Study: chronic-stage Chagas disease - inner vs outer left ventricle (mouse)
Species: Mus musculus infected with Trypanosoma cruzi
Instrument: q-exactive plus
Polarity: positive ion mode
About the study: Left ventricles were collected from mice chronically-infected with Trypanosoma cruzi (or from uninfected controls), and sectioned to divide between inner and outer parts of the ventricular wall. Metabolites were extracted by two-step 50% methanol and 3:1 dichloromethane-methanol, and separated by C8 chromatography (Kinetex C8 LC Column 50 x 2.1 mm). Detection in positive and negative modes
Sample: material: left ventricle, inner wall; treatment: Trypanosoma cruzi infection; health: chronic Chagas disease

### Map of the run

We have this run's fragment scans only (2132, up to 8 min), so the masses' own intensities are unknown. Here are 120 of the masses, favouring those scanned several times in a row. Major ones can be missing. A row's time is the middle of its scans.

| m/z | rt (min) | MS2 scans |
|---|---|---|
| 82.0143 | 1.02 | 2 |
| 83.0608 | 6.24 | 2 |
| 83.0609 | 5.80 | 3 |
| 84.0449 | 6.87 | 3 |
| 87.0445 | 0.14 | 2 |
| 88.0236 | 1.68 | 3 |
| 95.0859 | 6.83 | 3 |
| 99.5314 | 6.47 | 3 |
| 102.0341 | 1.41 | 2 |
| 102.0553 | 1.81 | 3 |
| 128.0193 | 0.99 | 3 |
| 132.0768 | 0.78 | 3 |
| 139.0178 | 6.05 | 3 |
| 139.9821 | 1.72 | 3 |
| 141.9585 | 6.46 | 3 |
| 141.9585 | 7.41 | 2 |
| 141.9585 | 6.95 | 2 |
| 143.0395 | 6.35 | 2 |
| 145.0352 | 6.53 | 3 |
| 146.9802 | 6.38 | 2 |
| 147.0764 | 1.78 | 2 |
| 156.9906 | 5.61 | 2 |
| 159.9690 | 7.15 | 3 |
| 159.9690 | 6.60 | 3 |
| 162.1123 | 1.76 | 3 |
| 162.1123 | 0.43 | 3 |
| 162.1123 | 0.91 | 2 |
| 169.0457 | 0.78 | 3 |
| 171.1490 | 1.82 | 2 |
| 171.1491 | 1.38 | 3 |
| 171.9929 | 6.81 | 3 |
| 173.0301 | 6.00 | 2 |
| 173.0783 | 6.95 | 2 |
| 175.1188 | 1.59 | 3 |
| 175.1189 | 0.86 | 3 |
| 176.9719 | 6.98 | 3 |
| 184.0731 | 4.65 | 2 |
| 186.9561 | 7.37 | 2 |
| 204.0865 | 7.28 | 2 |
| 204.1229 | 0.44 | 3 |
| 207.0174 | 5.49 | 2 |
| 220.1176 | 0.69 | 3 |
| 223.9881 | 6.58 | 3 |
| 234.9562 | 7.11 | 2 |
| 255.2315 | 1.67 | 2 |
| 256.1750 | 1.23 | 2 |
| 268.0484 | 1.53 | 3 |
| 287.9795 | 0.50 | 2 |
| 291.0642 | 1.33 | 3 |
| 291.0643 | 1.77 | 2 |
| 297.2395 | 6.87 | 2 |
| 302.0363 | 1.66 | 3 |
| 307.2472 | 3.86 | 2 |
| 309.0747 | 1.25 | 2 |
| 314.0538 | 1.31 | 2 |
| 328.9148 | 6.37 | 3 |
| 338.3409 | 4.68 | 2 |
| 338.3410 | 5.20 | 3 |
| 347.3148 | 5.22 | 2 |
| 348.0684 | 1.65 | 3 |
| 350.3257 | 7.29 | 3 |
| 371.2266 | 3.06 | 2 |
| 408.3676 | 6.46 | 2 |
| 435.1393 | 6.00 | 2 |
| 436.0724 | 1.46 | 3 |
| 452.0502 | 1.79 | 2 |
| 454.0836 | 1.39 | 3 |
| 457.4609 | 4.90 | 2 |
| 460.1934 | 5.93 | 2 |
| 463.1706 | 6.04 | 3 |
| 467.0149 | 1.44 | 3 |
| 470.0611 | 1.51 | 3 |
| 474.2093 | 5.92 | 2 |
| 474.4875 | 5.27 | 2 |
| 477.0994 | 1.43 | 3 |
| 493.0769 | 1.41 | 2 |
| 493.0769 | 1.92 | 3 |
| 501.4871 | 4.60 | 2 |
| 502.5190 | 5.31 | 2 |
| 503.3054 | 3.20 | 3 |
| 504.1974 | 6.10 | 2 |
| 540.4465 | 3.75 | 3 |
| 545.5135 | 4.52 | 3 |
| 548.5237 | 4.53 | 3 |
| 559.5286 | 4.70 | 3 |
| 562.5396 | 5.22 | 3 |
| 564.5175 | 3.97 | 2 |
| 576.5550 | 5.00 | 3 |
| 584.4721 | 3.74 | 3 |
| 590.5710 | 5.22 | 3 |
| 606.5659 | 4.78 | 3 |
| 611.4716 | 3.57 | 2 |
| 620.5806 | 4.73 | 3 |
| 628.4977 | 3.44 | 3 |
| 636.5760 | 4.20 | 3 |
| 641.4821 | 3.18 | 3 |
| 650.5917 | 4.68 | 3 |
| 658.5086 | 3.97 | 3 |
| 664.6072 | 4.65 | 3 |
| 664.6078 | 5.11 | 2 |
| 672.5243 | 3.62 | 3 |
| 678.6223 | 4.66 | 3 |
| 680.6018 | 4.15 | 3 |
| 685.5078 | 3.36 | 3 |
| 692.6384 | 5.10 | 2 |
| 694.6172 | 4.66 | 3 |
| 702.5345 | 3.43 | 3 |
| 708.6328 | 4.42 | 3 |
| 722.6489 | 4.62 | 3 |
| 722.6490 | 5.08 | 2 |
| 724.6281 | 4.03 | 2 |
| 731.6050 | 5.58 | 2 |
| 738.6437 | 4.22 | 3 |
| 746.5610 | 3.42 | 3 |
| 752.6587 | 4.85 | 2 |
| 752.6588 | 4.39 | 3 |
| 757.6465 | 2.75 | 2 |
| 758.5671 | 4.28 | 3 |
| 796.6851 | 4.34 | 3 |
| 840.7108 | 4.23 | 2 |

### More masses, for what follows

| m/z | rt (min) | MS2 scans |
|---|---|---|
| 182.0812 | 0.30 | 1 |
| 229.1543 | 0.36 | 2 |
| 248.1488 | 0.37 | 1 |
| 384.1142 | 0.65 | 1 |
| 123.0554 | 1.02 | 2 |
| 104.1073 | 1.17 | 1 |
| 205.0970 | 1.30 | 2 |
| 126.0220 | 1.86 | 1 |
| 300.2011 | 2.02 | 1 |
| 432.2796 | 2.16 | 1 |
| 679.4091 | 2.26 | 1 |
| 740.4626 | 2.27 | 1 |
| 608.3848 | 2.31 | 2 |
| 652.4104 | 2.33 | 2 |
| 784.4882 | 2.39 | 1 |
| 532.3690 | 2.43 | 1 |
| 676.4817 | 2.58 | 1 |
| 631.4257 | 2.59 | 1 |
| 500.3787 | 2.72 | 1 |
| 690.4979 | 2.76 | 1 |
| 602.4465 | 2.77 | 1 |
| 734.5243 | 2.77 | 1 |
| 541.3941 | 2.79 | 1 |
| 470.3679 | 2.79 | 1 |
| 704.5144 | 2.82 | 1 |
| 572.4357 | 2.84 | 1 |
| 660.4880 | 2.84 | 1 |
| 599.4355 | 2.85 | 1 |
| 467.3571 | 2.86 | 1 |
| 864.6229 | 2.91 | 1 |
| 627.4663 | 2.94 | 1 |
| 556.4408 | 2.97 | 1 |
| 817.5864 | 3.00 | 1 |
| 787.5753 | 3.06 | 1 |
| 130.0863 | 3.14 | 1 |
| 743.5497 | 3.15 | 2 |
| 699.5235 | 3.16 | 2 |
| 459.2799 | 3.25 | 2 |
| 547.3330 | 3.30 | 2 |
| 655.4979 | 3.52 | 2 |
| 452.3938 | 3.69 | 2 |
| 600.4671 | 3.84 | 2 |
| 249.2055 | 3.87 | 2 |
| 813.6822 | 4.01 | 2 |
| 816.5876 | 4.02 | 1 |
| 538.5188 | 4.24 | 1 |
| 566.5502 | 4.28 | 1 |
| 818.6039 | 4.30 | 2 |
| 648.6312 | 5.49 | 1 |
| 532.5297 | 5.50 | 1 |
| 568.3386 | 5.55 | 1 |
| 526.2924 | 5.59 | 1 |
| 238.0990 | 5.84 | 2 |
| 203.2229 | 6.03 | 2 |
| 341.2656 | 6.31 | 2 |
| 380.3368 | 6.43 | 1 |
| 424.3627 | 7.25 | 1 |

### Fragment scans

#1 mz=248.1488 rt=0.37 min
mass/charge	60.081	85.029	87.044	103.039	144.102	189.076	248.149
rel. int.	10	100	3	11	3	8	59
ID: [M+H]+ of CAR 4:0;O, C11H21NO5; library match, given at the level the spectrum supports. Compound class: acylcarnitine.
Peak formulas, by exact mass:
248.149 C11H22NO5+ precursor
189.076 C8H13O5+ (C3H9N lost)
144.102 C7H14NO2+ (C4H8O3 lost)
103.039 C4H7O3+ (C7H15NO2 lost)
85.029 C4H5O2+ (C7H17NO3 lost)
60.081 C3H10N+ (C8H12O5 lost)

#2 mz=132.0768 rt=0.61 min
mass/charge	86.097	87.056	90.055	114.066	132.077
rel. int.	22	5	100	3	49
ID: Likely Creatine, CN(CC(=O)O)C(=N)N (C4H9N3O2, [M+H]+). Confidence 0.89. Likely class: Carboxylic acids and derivatives.
Candidates for C4H9N3O2 [M+H]+, with the chance of each:
Creatine, CN(CC(=O)O)C(=N)N: 0.89
something else: 0.11
Peak formulas, by exact mass:
132.077 C4H10N3O2+ precursor
90.055 C3H8NO2+ (CH2N2 lost)
87.056 C3H7N2O+ (CH3NO lost)

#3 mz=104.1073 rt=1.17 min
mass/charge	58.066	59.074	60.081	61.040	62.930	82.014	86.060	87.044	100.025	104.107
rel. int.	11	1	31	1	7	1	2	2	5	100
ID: Choline, C[N+](C)(C)CCO; C5H14NO, [M]+. No standard was run. Confidence 0.95. Likely class: Organonitrogen compounds.
Candidates for C5H14NO [M]+, with the chance of each:
Choline, C[N+](C)(C)CCO: 0.95
something else: 0.05
Peak formulas, by exact mass:
104.107 C5H14NO+ precursor
60.081 C3H10N+ protonated trimethylamine
58.066 C3H8N+ dimethyliminium

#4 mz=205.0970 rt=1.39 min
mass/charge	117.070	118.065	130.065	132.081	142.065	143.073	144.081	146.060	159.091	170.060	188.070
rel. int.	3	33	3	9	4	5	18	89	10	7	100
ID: Level 2: Tryptophan | C11H12N2O2 | [M+H]+ | NC(Cc1c[nH]c2ccccc12)C(=O)O. Compound class: Organoheterocyclic compounds / Indoles and derivatives.
Peak formulas, by exact mass:
188.070 C11H10NO2+ (NH3 lost)
170.060 C11H8NO+ (H2O + NH3 lost)
159.091 C10H11N2+ tryptophan immonium
146.060 C9H8NO+ (C2H5NO lost)
144.081 C10H10N+ (CH3NO2 lost)
142.065 C10H8N+ (CH5NO2 lost)
132.081 C9H10N+ (C2H3NO2 lost)
130.065 C9H8N+ indolylmethyl (quinolinium)
118.065 C8H8N+ (C3H5NO2 lost)
117.070 C9H9+ (C2H4N2O2 lost)

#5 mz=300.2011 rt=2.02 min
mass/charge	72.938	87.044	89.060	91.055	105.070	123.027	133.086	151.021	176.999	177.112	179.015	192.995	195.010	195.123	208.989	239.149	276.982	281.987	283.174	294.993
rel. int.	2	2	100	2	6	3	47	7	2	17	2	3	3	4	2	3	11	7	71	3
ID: Hexaethylene glycol, OCCOCCOCCOCCOCCOCCO; C12H26O7, [M+NH4]+. No standard was run. Confidence 0.92. Likely class: Organooxygen compounds.
Candidates for C12H26O7 [M+NH4]+, with the chance of each:
Hexaethylene glycol, OCCOCCOCCOCCOCCOCCO: 0.92
something else: 0.08
Peak formulas, by exact mass:
283.174 C12H27O7+ (NH3 lost)
105.070 C8H9+
89.060 C4H9O2+

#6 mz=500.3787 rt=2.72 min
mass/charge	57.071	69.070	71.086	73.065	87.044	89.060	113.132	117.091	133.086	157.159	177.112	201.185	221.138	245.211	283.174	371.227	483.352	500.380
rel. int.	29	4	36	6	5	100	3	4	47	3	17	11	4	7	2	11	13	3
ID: [M+NH4]+ of C24H50O9; best candidate, uncertain: CCCCCCCCOCCOCCOCCOCCOCCOCCOCCOCCO. Confidence 0.65. Likely class: Organooxygen compounds.
Candidates for C24H50O9 [M+NH4]+, with the chance of each:
CCCCCCCCOCCOCCOCCOCCOCCOCCOCCOCCO: 0.65
something else: 0.35
Peak formulas, by exact mass:
500.380 C24H54NO9+ precursor
483.352 C24H51O9+ (NH3 lost)
371.227 C16H35O9+ (C8H19N lost)
245.211 C14H29O3+
201.185 C12H25O2+
117.091 C6H13O2+
89.060 C4H9O2+
87.044 C4H7O2+
73.065 C4H9O+
71.086 C5H11+
57.071 C4H9+

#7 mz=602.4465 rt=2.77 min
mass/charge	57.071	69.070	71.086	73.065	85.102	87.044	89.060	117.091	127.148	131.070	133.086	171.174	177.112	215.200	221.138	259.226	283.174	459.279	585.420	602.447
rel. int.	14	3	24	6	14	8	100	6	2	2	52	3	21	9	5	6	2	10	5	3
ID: [M+NH4]+ of C29H60O11; best candidate, uncertain: CCCCCCCCCOCCOCCOCCOCCOCCOCCOCCOCCOCCOCCO. Confidence 0.60. Likely class: Organooxygen compounds.
Candidates for C29H60O11 [M+NH4]+, with the chance of each:
CCCCCCCCCOCCOCCOCCOCCOCCOCCOCCOCCOCCOCCO: 0.60
something else: 0.40
Peak formulas, by exact mass:
602.447 C29H64NO11+ precursor
585.420 C29H61O11+ (NH3 lost)
459.279 C20H43O11+ (C9H21N lost)
259.226 C15H31O3+
221.138 C10H21O5+
215.200 C13H27O2+
117.091 C6H13O2+
89.060 C4H9O2+
87.044 C4H7O2+
85.102 C6H13+
73.065 C4H9O+
71.086 C5H11+
57.071 C4H9+

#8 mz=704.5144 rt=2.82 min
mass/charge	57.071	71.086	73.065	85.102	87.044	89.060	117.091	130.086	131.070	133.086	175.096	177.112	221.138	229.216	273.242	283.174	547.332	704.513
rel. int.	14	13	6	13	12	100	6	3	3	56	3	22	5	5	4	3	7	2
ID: [M+NH4]+ of C34H70O13; a weak lead is CCCCCCCCCCOCCOCCOCCOCCOCCOCCOCCOCCOCCOCCOCCOCCO or something close to it. Confidence 0.53. Likely class: Organooxygen compounds.
Peak formulas, by exact mass:
704.513 C34H74NO13+ precursor
547.332 C24H51O13+ (C10H23N lost)
229.216 C14H29O2+
221.138 C10H21O5+
117.091 C6H13O2+
89.060 C4H9O2+
87.044 C4H7O2+
85.102 C6H13+
73.065 C4H9O+
71.086 C5H11+
57.071 C4H9+

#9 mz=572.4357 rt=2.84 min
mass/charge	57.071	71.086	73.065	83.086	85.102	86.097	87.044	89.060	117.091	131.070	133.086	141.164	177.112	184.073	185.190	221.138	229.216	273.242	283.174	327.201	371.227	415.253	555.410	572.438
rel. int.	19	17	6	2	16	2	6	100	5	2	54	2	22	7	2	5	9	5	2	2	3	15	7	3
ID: [M+NH4]+ of C28H58O10; a weak lead is CCCCCCCCCCOCCOCCOCCOCCOCCOCCOCCOCCOCCO or something close to it. Confidence 0.53. Likely class: Organooxygen compounds.
Peak formulas, by exact mass:
572.438 C28H62NO10+ precursor
555.410 C28H59O10+ (NH3 lost)
415.253 C18H39O10+ (C10H23N lost)
273.242 C16H33O3+
229.216 C14H29O2+
221.138 C10H21O5+
117.091 C6H13O2+
89.060 C4H9O2+
87.044 C4H7O2+
85.102 C6H13+
73.065 C4H9O+
71.086 C5H11+
57.071 C4H9+

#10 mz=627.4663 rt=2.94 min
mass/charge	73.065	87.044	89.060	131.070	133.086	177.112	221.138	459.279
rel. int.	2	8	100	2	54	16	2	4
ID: [M+H]+ of C32H66O11; a weak lead is CCCCCCCCCCCCOCCOCCOCCOCCOCCOCCOCCOCCOCCOCCO or something close to it. Confidence 0.54. Likely class: Organooxygen compounds.
Peak formulas, by exact mass:
89.060 C4H9O2+
87.044 C4H7O2+

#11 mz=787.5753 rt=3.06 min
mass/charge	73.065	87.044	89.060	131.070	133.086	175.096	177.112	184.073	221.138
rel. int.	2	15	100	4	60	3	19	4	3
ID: [M+H]+ of C40H82O14; a weak lead is CCCCCCCCCCCCCCOCCOCCOCCOCCOCCOCCOCCOCCOCCOCCOCCOCCOCCO or something close to it. Confidence 0.64. Likely class: Organooxygen compounds.
Peak formulas, by exact mass:
89.060 C4H9O2+
87.044 C4H7O2+

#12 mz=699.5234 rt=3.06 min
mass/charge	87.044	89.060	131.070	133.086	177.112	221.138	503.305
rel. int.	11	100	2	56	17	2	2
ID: [M+H]+ of C36H74O12; a weak lead is CCCCCCCCCCCCCCOCCOCCOCCOCCOCCOCCOCCOCCOCCOCCOCCO or something close to it. Confidence 0.60. Likely class: Organooxygen compounds.
Peak formulas, by exact mass:
89.060 C4H9O2+
87.044 C4H7O2+

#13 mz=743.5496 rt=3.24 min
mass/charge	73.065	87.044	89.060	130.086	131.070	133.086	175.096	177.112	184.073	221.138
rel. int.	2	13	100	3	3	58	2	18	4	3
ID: [M+H]+ of C38H78O13; a weak lead is CCCCCCCCCCCCCCOCCOCCOCCOCCOCCOCCOCCOCCOCCOCCOCCOCCO or something close to it. Confidence 0.54. Likely class: Organooxygen compounds.
Peak formulas, by exact mass:
89.060 C4H9O2+
87.044 C4H7O2+

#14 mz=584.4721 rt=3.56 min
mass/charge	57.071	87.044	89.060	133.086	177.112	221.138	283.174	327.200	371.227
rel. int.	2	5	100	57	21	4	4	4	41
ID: [M+NH4]+ of C30H62O9; a weak lead is CCCCCCCCCCCCCCOCCOCCOCCOCCOCCOCCOCCOCCO or something close to it. Confidence 0.60. Likely class: Organooxygen compounds.
Peak formulas, by exact mass:
371.227 C16H35O9+
89.060 C4H9O2+
87.044 C4H7O2+

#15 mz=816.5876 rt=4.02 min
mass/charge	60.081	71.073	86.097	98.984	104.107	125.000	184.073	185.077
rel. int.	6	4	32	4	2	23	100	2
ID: Level 3: PC O-40:8 | C48H82NO7P | [M+H]+.
Peak formulas, by exact mass:
184.073 C5H15NO4P+
125.000 C2H6O4P+
98.984 H4O4P+
86.097 C5H12N+
60.081 C3H10N+

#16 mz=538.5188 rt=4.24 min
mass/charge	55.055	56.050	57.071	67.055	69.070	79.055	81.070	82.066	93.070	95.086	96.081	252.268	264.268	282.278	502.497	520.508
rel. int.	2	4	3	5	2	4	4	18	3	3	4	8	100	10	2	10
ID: Cer 18:1;O2/16:0, C34H67NO3, [M+H]+; ceramide by its class-specific fragments.
Peak formulas, by exact mass:
520.508 C34H66NO2+ (H2O lost)
282.278 C18H36NO+
264.268 C18H34N+
252.268 C17H34N+
96.081 C6H10N+
82.066 C5H8N+
67.055 C5H7+
56.050 C3H6N+

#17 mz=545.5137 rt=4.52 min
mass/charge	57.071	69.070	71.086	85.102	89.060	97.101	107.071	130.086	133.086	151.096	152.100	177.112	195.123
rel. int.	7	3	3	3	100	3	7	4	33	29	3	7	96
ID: [M+H]+ of C33H68O5; a weak lead is 2-[2-[2-(2-pentacosoxyethoxy)ethoxy]ethoxy]ethanol, CCCCCCCCCCCCCCCCCCCCCCCCCOCCOCCOCCOCCO or something close to it. Confidence 0.53.
Peak formulas, by exact mass:
195.123 C8H19O5+
151.096 C6H15O4+
107.071 C4H11O3+
57.071 C4H9+

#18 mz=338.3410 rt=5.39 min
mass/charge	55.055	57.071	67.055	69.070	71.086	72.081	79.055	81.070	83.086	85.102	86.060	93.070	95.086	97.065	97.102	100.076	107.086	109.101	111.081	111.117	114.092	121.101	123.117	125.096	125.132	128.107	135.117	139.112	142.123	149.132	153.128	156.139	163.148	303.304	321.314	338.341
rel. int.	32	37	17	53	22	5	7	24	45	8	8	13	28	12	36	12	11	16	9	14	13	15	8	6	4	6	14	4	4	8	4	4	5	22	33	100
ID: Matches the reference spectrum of FA 22:1 amide: C22H43NO, ion [M+H]+. Compound class: fatty acid amide.
Peak formulas, by exact mass:
338.341 C22H44NO+ precursor
321.314 C22H41O+ (NH3 lost)
303.304 C22H39+ (H2O + NH3 lost)
163.148 C12H19+
156.139 C9H18NO+ (C13H26 lost)
149.132 C11H17+
142.123 C8H16NO+ (C14H28 lost)
139.112 C9H15O+ (C13H29N lost)
135.117 C10H15+
128.107 C7H14NO+
125.132 C9H17+
125.096 C8H13O+
123.117 C9H15+
121.101 C9H13+
114.092 C6H12NO+
111.117 C8H15+
111.081 C7H11O+
109.101 C8H13+
107.086 C8H11+
100.076 C5H10NO+
97.102 C7H13+
97.065 C6H9O+
95.086 C7H11+
93.070 C7H9+
86.060 C4H8NO+
85.102 C6H13+
83.086 C6H11+
81.070 C6H9+
79.055 C6H7+
71.086 C5H11+
69.070 C5H9+
67.055 C5H7+
57.071 C4H9+
55.055 C4H7+

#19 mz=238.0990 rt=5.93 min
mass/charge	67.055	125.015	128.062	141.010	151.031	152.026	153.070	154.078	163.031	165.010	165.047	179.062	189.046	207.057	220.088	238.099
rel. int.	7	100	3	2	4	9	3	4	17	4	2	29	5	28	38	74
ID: C13H16ClNO, seen as [M+H]+. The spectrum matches Ketamine, CNC1(c2ccccc2Cl)CCCCC1=O (MSI level 2). (Benzene and substituted derivatives).
Peak formulas, by exact mass:
238.099 C13H17ClNO+ precursor
220.088 C13H15ClN+ (H2O lost)
207.057 C12H12ClO+ (CH5N lost)
189.046 C12H10Cl+
179.062 C11H12Cl+ (C2H5NO lost)
165.047 C10H10Cl+ (C3H7NO lost)
165.010 C9H6ClO+ (C4H11N lost)
163.031 C10H8Cl+ (C3H9NO lost)
152.026 C8H7ClN+ (C5H10O lost)
151.031 C9H8Cl+ (C4H9NO lost)
141.010 C7H6ClO+ (C6H11N lost)
125.015 C7H6Cl+ chlorobenzyl
67.055 C5H7+ (C8H10ClNO lost)

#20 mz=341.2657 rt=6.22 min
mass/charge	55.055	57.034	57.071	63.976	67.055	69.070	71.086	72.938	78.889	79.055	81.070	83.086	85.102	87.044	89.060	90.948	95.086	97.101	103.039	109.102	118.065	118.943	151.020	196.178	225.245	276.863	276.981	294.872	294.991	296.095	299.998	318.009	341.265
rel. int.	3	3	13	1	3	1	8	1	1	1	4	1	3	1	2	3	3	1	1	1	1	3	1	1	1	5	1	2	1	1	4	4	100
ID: [M+Na]+ of C18H38O4; a weak lead is Triethylene Glycol Monododecyl Ether, CCCCCCCCCCCCOCCOCCOCCO or something close to it. Another ion of the same compound would help confirm this. Confidence 0.63.
Peak formulas, by exact mass:
341.265 C18H38NaO4+ precursor
109.102 C8H13+
103.039 C4H7O3+
97.101 C7H13+
95.086 C7H11+
87.044 C4H7O2+
85.102 C6H13+
83.086 C6H11+
81.070 C6H9+
79.055 C6H7+
71.086 C5H11+
69.070 C5H9+
67.055 C5H7+
57.071 C4H9+
57.034 C3H5O+
55.055 C4H7+

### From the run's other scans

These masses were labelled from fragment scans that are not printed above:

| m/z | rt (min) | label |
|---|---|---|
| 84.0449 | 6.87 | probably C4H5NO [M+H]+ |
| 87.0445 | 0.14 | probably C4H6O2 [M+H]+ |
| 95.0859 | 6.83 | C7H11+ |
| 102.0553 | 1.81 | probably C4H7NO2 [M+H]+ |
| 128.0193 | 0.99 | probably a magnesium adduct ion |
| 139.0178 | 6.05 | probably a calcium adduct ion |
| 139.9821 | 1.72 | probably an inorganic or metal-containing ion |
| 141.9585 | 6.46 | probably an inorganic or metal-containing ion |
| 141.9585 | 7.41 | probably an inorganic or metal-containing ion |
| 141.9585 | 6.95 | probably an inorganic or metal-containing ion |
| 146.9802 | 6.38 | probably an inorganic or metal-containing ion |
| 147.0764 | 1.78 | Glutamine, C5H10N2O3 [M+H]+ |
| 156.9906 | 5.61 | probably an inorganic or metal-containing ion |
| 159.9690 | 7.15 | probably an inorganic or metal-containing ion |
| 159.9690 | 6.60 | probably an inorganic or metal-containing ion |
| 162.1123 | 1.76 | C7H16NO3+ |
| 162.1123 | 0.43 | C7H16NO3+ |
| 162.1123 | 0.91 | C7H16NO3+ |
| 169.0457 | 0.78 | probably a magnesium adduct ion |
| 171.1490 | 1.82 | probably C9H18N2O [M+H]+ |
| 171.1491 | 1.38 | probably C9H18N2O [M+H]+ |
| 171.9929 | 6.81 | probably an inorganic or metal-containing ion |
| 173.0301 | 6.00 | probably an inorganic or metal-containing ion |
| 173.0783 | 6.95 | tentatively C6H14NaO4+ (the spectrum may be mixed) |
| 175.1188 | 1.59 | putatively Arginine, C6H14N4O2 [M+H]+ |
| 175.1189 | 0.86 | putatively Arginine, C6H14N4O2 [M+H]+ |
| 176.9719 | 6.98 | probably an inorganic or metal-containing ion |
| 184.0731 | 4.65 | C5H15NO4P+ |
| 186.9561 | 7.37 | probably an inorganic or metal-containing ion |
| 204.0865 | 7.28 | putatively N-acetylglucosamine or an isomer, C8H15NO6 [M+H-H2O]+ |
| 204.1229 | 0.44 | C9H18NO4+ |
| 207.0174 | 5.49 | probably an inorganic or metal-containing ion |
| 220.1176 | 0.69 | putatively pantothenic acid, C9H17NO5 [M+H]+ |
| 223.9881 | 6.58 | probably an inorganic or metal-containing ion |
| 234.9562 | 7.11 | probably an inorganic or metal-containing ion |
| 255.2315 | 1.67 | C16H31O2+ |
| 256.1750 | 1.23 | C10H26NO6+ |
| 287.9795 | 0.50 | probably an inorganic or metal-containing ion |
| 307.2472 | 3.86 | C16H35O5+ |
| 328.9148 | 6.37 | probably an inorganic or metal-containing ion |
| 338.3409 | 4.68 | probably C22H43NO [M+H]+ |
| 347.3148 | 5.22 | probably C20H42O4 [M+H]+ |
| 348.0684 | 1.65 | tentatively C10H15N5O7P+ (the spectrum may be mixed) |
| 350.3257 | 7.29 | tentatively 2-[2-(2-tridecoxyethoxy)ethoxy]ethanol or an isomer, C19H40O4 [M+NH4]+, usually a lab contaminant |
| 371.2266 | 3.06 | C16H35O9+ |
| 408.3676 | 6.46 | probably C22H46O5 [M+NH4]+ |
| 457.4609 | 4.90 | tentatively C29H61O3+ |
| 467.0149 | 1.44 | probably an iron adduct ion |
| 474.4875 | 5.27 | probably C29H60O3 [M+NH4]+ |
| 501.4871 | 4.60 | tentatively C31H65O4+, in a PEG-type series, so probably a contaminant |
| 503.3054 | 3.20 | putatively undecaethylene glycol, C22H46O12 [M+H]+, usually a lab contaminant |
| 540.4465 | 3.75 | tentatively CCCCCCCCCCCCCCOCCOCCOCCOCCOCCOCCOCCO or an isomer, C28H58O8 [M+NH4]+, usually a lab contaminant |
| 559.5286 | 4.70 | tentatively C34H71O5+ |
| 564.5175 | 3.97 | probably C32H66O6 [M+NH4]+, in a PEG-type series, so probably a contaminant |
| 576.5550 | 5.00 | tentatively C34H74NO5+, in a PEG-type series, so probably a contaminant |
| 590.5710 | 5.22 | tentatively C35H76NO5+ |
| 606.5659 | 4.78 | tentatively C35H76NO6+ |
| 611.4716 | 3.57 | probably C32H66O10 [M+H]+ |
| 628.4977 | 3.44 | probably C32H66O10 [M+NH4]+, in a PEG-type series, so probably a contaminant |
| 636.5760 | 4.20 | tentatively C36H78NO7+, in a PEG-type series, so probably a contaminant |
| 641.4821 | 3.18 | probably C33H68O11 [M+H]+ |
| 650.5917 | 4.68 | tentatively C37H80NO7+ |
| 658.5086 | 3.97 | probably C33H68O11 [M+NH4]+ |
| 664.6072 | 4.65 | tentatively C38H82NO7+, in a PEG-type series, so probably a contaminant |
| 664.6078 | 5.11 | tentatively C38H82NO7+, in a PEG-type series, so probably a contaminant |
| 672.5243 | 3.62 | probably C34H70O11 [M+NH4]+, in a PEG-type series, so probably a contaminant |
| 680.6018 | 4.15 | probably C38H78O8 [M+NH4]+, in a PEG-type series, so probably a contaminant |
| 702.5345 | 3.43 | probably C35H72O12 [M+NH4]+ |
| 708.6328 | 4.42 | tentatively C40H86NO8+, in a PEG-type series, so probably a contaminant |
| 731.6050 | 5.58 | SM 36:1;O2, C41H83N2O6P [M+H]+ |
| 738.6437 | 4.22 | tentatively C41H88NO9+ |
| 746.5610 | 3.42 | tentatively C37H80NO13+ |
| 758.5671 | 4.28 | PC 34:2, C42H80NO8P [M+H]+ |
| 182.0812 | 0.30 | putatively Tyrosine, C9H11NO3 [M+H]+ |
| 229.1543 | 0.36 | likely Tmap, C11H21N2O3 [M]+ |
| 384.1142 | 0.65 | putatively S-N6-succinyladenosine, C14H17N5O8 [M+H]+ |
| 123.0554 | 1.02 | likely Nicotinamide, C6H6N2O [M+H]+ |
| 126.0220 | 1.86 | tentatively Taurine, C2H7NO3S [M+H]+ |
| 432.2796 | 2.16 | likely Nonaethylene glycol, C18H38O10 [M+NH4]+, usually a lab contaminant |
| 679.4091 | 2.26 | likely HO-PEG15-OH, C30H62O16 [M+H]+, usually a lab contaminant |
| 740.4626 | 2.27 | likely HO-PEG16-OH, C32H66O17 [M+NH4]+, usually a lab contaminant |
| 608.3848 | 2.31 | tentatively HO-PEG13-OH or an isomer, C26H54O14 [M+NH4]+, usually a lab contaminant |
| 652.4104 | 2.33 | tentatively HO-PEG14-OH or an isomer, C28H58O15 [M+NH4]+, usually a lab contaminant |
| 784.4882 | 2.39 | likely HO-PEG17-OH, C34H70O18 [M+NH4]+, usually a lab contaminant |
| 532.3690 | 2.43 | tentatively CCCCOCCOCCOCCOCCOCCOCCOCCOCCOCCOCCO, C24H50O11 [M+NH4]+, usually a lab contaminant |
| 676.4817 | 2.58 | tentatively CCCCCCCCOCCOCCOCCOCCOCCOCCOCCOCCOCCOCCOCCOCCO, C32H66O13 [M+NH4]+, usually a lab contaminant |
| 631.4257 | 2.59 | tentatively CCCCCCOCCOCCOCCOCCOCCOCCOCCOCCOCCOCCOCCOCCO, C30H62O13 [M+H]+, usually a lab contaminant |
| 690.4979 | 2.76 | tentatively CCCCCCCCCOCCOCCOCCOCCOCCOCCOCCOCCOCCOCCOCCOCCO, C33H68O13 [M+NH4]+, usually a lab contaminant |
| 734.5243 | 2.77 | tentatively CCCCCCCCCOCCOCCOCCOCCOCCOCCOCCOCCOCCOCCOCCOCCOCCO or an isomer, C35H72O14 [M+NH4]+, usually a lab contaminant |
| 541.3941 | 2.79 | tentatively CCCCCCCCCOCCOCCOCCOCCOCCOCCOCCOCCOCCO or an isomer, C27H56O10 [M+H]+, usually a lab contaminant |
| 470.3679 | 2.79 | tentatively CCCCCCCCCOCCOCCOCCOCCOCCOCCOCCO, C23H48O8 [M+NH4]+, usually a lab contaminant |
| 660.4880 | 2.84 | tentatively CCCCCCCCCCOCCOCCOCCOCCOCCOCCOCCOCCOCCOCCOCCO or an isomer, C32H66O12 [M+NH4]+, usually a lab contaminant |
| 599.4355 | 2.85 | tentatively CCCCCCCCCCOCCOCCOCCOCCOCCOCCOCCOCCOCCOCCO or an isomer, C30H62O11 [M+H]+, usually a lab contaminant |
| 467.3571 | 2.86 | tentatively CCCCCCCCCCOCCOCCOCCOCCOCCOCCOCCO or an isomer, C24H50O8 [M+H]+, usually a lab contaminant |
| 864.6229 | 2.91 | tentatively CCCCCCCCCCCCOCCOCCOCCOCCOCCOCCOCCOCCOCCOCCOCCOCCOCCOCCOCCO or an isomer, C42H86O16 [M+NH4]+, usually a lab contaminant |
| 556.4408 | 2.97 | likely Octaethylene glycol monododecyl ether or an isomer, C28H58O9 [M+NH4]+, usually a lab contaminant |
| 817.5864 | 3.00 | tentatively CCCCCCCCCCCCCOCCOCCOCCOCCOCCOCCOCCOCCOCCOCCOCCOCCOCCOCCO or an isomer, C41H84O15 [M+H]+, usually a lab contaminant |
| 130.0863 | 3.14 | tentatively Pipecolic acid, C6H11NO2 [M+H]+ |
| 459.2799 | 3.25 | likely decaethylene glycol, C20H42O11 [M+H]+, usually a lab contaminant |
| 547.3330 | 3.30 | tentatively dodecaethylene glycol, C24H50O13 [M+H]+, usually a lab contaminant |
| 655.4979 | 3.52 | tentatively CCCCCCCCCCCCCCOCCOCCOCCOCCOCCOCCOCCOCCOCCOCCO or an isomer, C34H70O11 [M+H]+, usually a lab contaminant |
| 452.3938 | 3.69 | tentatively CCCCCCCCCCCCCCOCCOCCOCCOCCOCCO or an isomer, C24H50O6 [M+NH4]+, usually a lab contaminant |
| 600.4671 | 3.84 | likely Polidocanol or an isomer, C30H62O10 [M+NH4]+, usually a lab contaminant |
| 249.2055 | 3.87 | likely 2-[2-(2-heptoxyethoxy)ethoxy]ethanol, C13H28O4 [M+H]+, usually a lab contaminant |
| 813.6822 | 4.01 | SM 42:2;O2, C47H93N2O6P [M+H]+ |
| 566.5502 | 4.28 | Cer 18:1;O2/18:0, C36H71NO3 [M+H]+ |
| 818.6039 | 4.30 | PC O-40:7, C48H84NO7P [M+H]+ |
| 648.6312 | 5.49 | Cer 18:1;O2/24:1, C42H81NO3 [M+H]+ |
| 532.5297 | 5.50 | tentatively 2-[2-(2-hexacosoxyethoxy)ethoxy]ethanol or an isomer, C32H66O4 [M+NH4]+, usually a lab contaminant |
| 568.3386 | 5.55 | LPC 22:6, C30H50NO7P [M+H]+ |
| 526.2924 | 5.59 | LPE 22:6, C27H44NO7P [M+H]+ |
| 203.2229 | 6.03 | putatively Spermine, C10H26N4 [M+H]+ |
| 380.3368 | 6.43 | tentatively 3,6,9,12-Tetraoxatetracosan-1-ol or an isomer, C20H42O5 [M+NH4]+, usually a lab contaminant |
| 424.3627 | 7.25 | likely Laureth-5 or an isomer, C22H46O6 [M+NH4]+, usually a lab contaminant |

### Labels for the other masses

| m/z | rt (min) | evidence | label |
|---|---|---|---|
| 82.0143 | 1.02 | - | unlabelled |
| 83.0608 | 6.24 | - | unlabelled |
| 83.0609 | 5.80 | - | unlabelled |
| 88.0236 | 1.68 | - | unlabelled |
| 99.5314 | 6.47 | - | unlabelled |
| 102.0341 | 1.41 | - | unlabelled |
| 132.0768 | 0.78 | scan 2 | likely Creatine, C4H9N3O2 [M+H]+ |
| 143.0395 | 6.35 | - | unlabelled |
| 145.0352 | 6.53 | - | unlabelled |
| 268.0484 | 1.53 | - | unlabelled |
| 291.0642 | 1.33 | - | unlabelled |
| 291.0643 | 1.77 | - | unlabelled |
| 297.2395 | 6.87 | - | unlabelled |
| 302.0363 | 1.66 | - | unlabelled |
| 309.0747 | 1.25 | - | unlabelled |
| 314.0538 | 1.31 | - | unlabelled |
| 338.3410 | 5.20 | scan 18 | putatively FA 22:1 amide, C22H43NO [M+H]+, usually a lab contaminant |
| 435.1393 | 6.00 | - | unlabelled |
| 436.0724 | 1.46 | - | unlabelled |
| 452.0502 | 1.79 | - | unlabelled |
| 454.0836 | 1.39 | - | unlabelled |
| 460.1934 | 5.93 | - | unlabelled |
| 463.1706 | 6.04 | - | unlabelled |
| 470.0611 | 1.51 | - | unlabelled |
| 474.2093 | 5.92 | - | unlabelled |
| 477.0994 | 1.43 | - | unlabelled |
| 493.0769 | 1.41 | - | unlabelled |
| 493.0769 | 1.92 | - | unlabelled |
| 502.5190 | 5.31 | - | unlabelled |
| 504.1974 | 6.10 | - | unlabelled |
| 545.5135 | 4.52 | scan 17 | tentatively 2-[2-[2-(2-pentacosoxyethoxy)ethoxy]ethoxy]ethanol or an isomer, C33H68O5 [M+H]+, usually a lab contaminant |
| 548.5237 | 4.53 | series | probably an ethoxylated polymer, one of a series 44.026 Da apart in neutral mass |
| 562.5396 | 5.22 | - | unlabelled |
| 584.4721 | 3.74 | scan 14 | tentatively CCCCCCCCCCCCCCOCCOCCOCCOCCOCCOCCOCCOCCO or an isomer, C30H62O9 [M+NH4]+, usually a lab contaminant |
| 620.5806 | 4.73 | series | probably an ethoxylated polymer, one of a series 44.026 Da apart in neutral mass |
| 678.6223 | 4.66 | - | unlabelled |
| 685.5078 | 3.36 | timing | probably [M+H]+ of the molecule that gives 702.5345 (C35H72O12) |
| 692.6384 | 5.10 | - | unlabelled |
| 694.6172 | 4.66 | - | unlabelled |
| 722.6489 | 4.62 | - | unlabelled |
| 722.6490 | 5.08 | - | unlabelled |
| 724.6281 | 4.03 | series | probably an ethoxylated polymer, one of a series 44.026 Da apart in neutral mass |
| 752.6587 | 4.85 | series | probably an ethoxylated polymer, one of a series 44.026 Da apart in neutral mass |
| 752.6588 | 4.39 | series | probably an ethoxylated polymer, one of a series 44.026 Da apart in neutral mass |
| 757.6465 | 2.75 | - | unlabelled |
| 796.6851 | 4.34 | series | probably an ethoxylated polymer, one of a series 44.026 Da apart in neutral mass |
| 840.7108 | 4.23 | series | probably an ethoxylated polymer, one of a series 44.026 Da apart in neutral mass |
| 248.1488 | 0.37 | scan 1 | putatively CAR 4:0;O, C11H21NO5 [M+H]+ |
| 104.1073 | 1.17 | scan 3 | Choline, C5H14NO [M]+ |
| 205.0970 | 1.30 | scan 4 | putatively Tryptophan, C11H12N2O2 [M+H]+ |
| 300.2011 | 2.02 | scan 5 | Hexaethylene glycol, C12H26O7 [M+NH4]+, usually a lab contaminant |
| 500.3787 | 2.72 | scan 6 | tentatively CCCCCCCCOCCOCCOCCOCCOCCOCCOCCOCCO, C24H50O9 [M+NH4]+, usually a lab contaminant |
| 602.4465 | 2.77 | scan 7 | tentatively CCCCCCCCCOCCOCCOCCOCCOCCOCCOCCOCCOCCOCCO, C29H60O11 [M+NH4]+, usually a lab contaminant |
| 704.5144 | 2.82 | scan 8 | tentatively CCCCCCCCCCOCCOCCOCCOCCOCCOCCOCCOCCOCCOCCOCCOCCO or an isomer, C34H70O13 [M+NH4]+, usually a lab contaminant |
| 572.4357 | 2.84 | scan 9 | tentatively CCCCCCCCCCOCCOCCOCCOCCOCCOCCOCCOCCOCCO or an isomer, C28H58O10 [M+NH4]+, usually a lab contaminant |
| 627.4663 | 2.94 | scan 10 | tentatively CCCCCCCCCCCCOCCOCCOCCOCCOCCOCCOCCOCCOCCOCCO or an isomer, C32H66O11 [M+H]+, usually a lab contaminant |
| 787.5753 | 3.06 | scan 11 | tentatively CCCCCCCCCCCCCCOCCOCCOCCOCCOCCOCCOCCOCCOCCOCCOCCOCCOCCO or an isomer, C40H82O14 [M+H]+, usually a lab contaminant |
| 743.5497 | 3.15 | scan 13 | tentatively CCCCCCCCCCCCCCOCCOCCOCCOCCOCCOCCOCCOCCOCCOCCOCCOCCO or an isomer, C38H78O13 [M+H]+, usually a lab contaminant |
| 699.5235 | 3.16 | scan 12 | tentatively CCCCCCCCCCCCCCOCCOCCOCCOCCOCCOCCOCCOCCOCCOCCOCCO or an isomer, C36H74O12 [M+H]+, usually a lab contaminant |
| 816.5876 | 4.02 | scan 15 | PC O-40:8, C48H82NO7P [M+H]+ |
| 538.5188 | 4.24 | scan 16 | Cer 18:1;O2/16:0, C34H67NO3 [M+H]+ |
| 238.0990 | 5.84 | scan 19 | putatively Ketamine, C13H16ClNO [M+H]+ |
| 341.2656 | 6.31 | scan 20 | tentatively Triethylene Glycol Monododecyl Ether or an isomer, C18H38O4 [M+Na]+, usually a lab contaminant |

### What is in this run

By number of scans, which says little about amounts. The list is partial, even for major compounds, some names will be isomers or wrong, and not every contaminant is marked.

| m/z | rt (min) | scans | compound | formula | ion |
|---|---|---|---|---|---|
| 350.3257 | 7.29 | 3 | tentatively 2-[2-(2-tridecoxyethoxy)ethoxy]ethanol or an isomer, usually a lab contaminant | C19H40O4 | [M+NH4]+ |
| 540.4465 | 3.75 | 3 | tentatively CCCCCCCCCCCCCCOCCOCCOCCOCCOCCOCCOCCO or an isomer, usually a lab contaminant | C28H58O8 | [M+NH4]+ |
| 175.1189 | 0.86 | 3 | putatively Arginine | C6H14N4O2 | [M+H]+ |
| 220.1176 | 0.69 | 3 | putatively pantothenic acid | C9H17NO5 | [M+H]+ |
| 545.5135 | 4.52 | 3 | tentatively 2-[2-[2-(2-pentacosoxyethoxy)ethoxy]ethoxy]ethanol or an isomer, usually a lab contaminant | C33H68O5 | [M+H]+ |
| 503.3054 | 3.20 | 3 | putatively undecaethylene glycol, usually a lab contaminant | C22H46O12 | [M+H]+ |
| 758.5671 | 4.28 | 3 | PC 34:2 | C42H80NO8P | [M+H]+ |
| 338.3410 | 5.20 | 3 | putatively FA 22:1 amide, usually a lab contaminant | C22H43NO | [M+H]+ |
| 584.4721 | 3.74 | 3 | tentatively CCCCCCCCCCCCCCOCCOCCOCCOCCOCCOCCOCCOCCO or an isomer, usually a lab contaminant | C30H62O9 | [M+NH4]+ |
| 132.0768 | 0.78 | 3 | likely Creatine | C4H9N3O2 | [M+H]+ |
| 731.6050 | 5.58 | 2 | SM 36:1;O2 | C41H83N2O6P | [M+H]+ |
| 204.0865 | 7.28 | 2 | putatively N-acetylglucosamine or an isomer | C8H15NO6 | [M+H-H2O]+ |
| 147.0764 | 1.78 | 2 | Glutamine | C5H10N2O3 | [M+H]+ |
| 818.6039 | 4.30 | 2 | PC O-40:7 | C48H84NO7P | [M+H]+ |
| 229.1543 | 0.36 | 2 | likely Tmap | C11H21N2O3 | [M]+ |
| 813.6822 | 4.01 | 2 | SM 42:2;O2 | C47H93N2O6P | [M+H]+ |
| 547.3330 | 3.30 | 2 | tentatively dodecaethylene glycol, usually a lab contaminant | C24H50O13 | [M+H]+ |
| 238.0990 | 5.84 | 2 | putatively Ketamine | C13H16ClNO | [M+H]+ |
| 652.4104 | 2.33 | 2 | tentatively HO-PEG14-OH or an isomer, usually a lab contaminant | C28H58O15 | [M+NH4]+ |
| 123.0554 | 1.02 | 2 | likely Nicotinamide | C6H6N2O | [M+H]+ |
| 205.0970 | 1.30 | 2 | putatively Tryptophan | C11H12N2O2 | [M+H]+ |
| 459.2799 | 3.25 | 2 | likely decaethylene glycol, usually a lab contaminant | C20H42O11 | [M+H]+ |
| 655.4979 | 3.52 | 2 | tentatively CCCCCCCCCCCCCCOCCOCCOCCOCCOCCOCCOCCOCCOCCOCCO or an isomer, usually a lab contaminant | C34H70O11 | [M+H]+ |
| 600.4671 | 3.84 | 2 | likely Polidocanol or an isomer, usually a lab contaminant | C30H62O10 | [M+NH4]+ |
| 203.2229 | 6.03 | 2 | putatively Spermine | C10H26N4 | [M+H]+ |
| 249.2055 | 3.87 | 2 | likely 2-[2-(2-heptoxyethoxy)ethoxy]ethanol, usually a lab contaminant | C13H28O4 | [M+H]+ |
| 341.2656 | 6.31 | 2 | tentatively Triethylene Glycol Monododecyl Ether or an isomer, usually a lab contaminant | C18H38O4 | [M+Na]+ |
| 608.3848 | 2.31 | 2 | tentatively HO-PEG13-OH or an isomer, usually a lab contaminant | C26H54O14 | [M+NH4]+ |
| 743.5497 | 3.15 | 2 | tentatively CCCCCCCCCCCCCCOCCOCCOCCOCCOCCOCCOCCOCCOCCOCCOCCOCCO or an isomer, usually a lab contaminant | C38H78O13 | [M+H]+ |
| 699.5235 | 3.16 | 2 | tentatively CCCCCCCCCCCCCCOCCOCCOCCOCCOCCOCCOCCOCCOCCOCCOCCO or an isomer, usually a lab contaminant | C36H74O12 | [M+H]+ |
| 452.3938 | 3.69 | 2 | tentatively CCCCCCCCCCCCCCOCCOCCOCCOCCOCCO or an isomer, usually a lab contaminant | C24H50O6 | [M+NH4]+ |
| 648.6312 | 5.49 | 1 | Cer 18:1;O2/24:1 | C42H81NO3 | [M+H]+ |
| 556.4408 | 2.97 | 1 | likely Octaethylene glycol monododecyl ether or an isomer, usually a lab contaminant | C28H58O9 | [M+NH4]+ |
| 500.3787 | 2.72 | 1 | tentatively CCCCCCCCOCCOCCOCCOCCOCCOCCOCCOCCO, usually a lab contaminant | C24H50O9 | [M+NH4]+ |
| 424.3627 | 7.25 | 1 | likely Laureth-5 or an isomer, usually a lab contaminant | C22H46O6 | [M+NH4]+ |
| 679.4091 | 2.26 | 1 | likely HO-PEG15-OH, usually a lab contaminant | C30H62O16 | [M+H]+ |
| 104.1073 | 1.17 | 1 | Choline | C5H14NO | [M]+ |
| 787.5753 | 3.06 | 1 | tentatively CCCCCCCCCCCCCCOCCOCCOCCOCCOCCOCCOCCOCCOCCOCCOCCOCCOCCO or an isomer, usually a lab contaminant | C40H82O14 | [M+H]+ |
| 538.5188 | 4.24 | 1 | Cer 18:1;O2/16:0 | C34H67NO3 | [M+H]+ |
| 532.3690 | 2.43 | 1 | tentatively CCCCOCCOCCOCCOCCOCCOCCOCCOCCOCCOCCO, usually a lab contaminant | C24H50O11 | [M+NH4]+ |
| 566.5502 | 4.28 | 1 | Cer 18:1;O2/18:0 | C36H71NO3 | [M+H]+ |
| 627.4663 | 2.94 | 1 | tentatively CCCCCCCCCCCCOCCOCCOCCOCCOCCOCCOCCOCCOCCOCCO or an isomer, usually a lab contaminant | C32H66O11 | [M+H]+ |
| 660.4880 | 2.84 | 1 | tentatively CCCCCCCCCCOCCOCCOCCOCCOCCOCCOCCOCCOCCOCCOCCO or an isomer, usually a lab contaminant | C32H66O12 | [M+NH4]+ |
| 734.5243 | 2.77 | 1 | tentatively CCCCCCCCCOCCOCCOCCOCCOCCOCCOCCOCCOCCOCCOCCOCCOCCO or an isomer, usually a lab contaminant | C35H72O14 | [M+NH4]+ |
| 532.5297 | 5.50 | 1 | tentatively 2-[2-(2-hexacosoxyethoxy)ethoxy]ethanol or an isomer, usually a lab contaminant | C32H66O4 | [M+NH4]+ |
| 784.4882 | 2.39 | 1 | likely HO-PEG17-OH, usually a lab contaminant | C34H70O18 | [M+NH4]+ |
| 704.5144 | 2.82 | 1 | tentatively CCCCCCCCCCOCCOCCOCCOCCOCCOCCOCCOCCOCCOCCOCCOCCO or an isomer, usually a lab contaminant | C34H70O13 | [M+NH4]+ |
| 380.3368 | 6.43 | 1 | tentatively 3,6,9,12-Tetraoxatetracosan-1-ol or an isomer, usually a lab contaminant | C20H42O5 | [M+NH4]+ |
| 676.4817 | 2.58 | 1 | tentatively CCCCCCCCOCCOCCOCCOCCOCCOCCOCCOCCOCCOCCOCCOCCO, usually a lab contaminant | C32H66O13 | [M+NH4]+ |
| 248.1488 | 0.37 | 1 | putatively CAR 4:0;O | C11H21NO5 | [M+H]+ |
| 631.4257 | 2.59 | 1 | tentatively CCCCCCOCCOCCOCCOCCOCCOCCOCCOCCOCCOCCOCCOCCO, usually a lab contaminant | C30H62O13 | [M+H]+ |
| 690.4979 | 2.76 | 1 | tentatively CCCCCCCCCOCCOCCOCCOCCOCCOCCOCCOCCOCCOCCOCCOCCO, usually a lab contaminant | C33H68O13 | [M+NH4]+ |
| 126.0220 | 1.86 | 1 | tentatively Taurine | C2H7NO3S | [M+H]+ |
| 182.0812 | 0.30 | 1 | putatively Tyrosine | C9H11NO3 | [M+H]+ |
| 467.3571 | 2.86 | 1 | tentatively CCCCCCCCCCOCCOCCOCCOCCOCCOCCOCCO or an isomer, usually a lab contaminant | C24H50O8 | [M+H]+ |
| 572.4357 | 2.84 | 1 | tentatively CCCCCCCCCCOCCOCCOCCOCCOCCOCCOCCOCCOCCO or an isomer, usually a lab contaminant | C28H58O10 | [M+NH4]+ |
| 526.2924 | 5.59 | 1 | LPE 22:6 | C27H44NO7P | [M+H]+ |
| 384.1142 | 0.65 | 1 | putatively S-N6-succinyladenosine | C14H17N5O8 | [M+H]+ |
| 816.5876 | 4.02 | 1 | PC O-40:8 | C48H82NO7P | [M+H]+ |
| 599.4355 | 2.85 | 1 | tentatively CCCCCCCCCCOCCOCCOCCOCCOCCOCCOCCOCCOCCOCCO or an isomer, usually a lab contaminant | C30H62O11 | [M+H]+ |
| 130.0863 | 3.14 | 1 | tentatively Pipecolic acid | C6H11NO2 | [M+H]+ |
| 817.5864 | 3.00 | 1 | tentatively CCCCCCCCCCCCCOCCOCCOCCOCCOCCOCCOCCOCCOCCOCCOCCOCCOCCOCCO or an isomer, usually a lab contaminant | C41H84O15 | [M+H]+ |
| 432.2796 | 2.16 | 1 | likely Nonaethylene glycol, usually a lab contaminant | C18H38O10 | [M+NH4]+ |
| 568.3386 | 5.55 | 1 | LPC 22:6 | C30H50NO7P | [M+H]+ |
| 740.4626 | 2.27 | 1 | likely HO-PEG16-OH, usually a lab contaminant | C32H66O17 | [M+NH4]+ |
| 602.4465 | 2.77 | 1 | tentatively CCCCCCCCCOCCOCCOCCOCCOCCOCCOCCOCCOCCOCCO, usually a lab contaminant | C29H60O11 | [M+NH4]+ |
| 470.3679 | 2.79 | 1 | tentatively CCCCCCCCCOCCOCCOCCOCCOCCOCCOCCO, usually a lab contaminant | C23H48O8 | [M+NH4]+ |
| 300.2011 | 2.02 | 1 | Hexaethylene glycol, usually a lab contaminant | C12H26O7 | [M+NH4]+ |
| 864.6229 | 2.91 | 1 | tentatively CCCCCCCCCCCCOCCOCCOCCOCCOCCOCCOCCOCCOCCOCCOCCOCCOCCOCCOCCO or an isomer, usually a lab contaminant | C42H86O16 | [M+NH4]+ |
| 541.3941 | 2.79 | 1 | tentatively CCCCCCCCCOCCOCCOCCOCCOCCOCCOCCOCCOCCO or an isomer, usually a lab contaminant | C27H56O10 | [M+H]+ |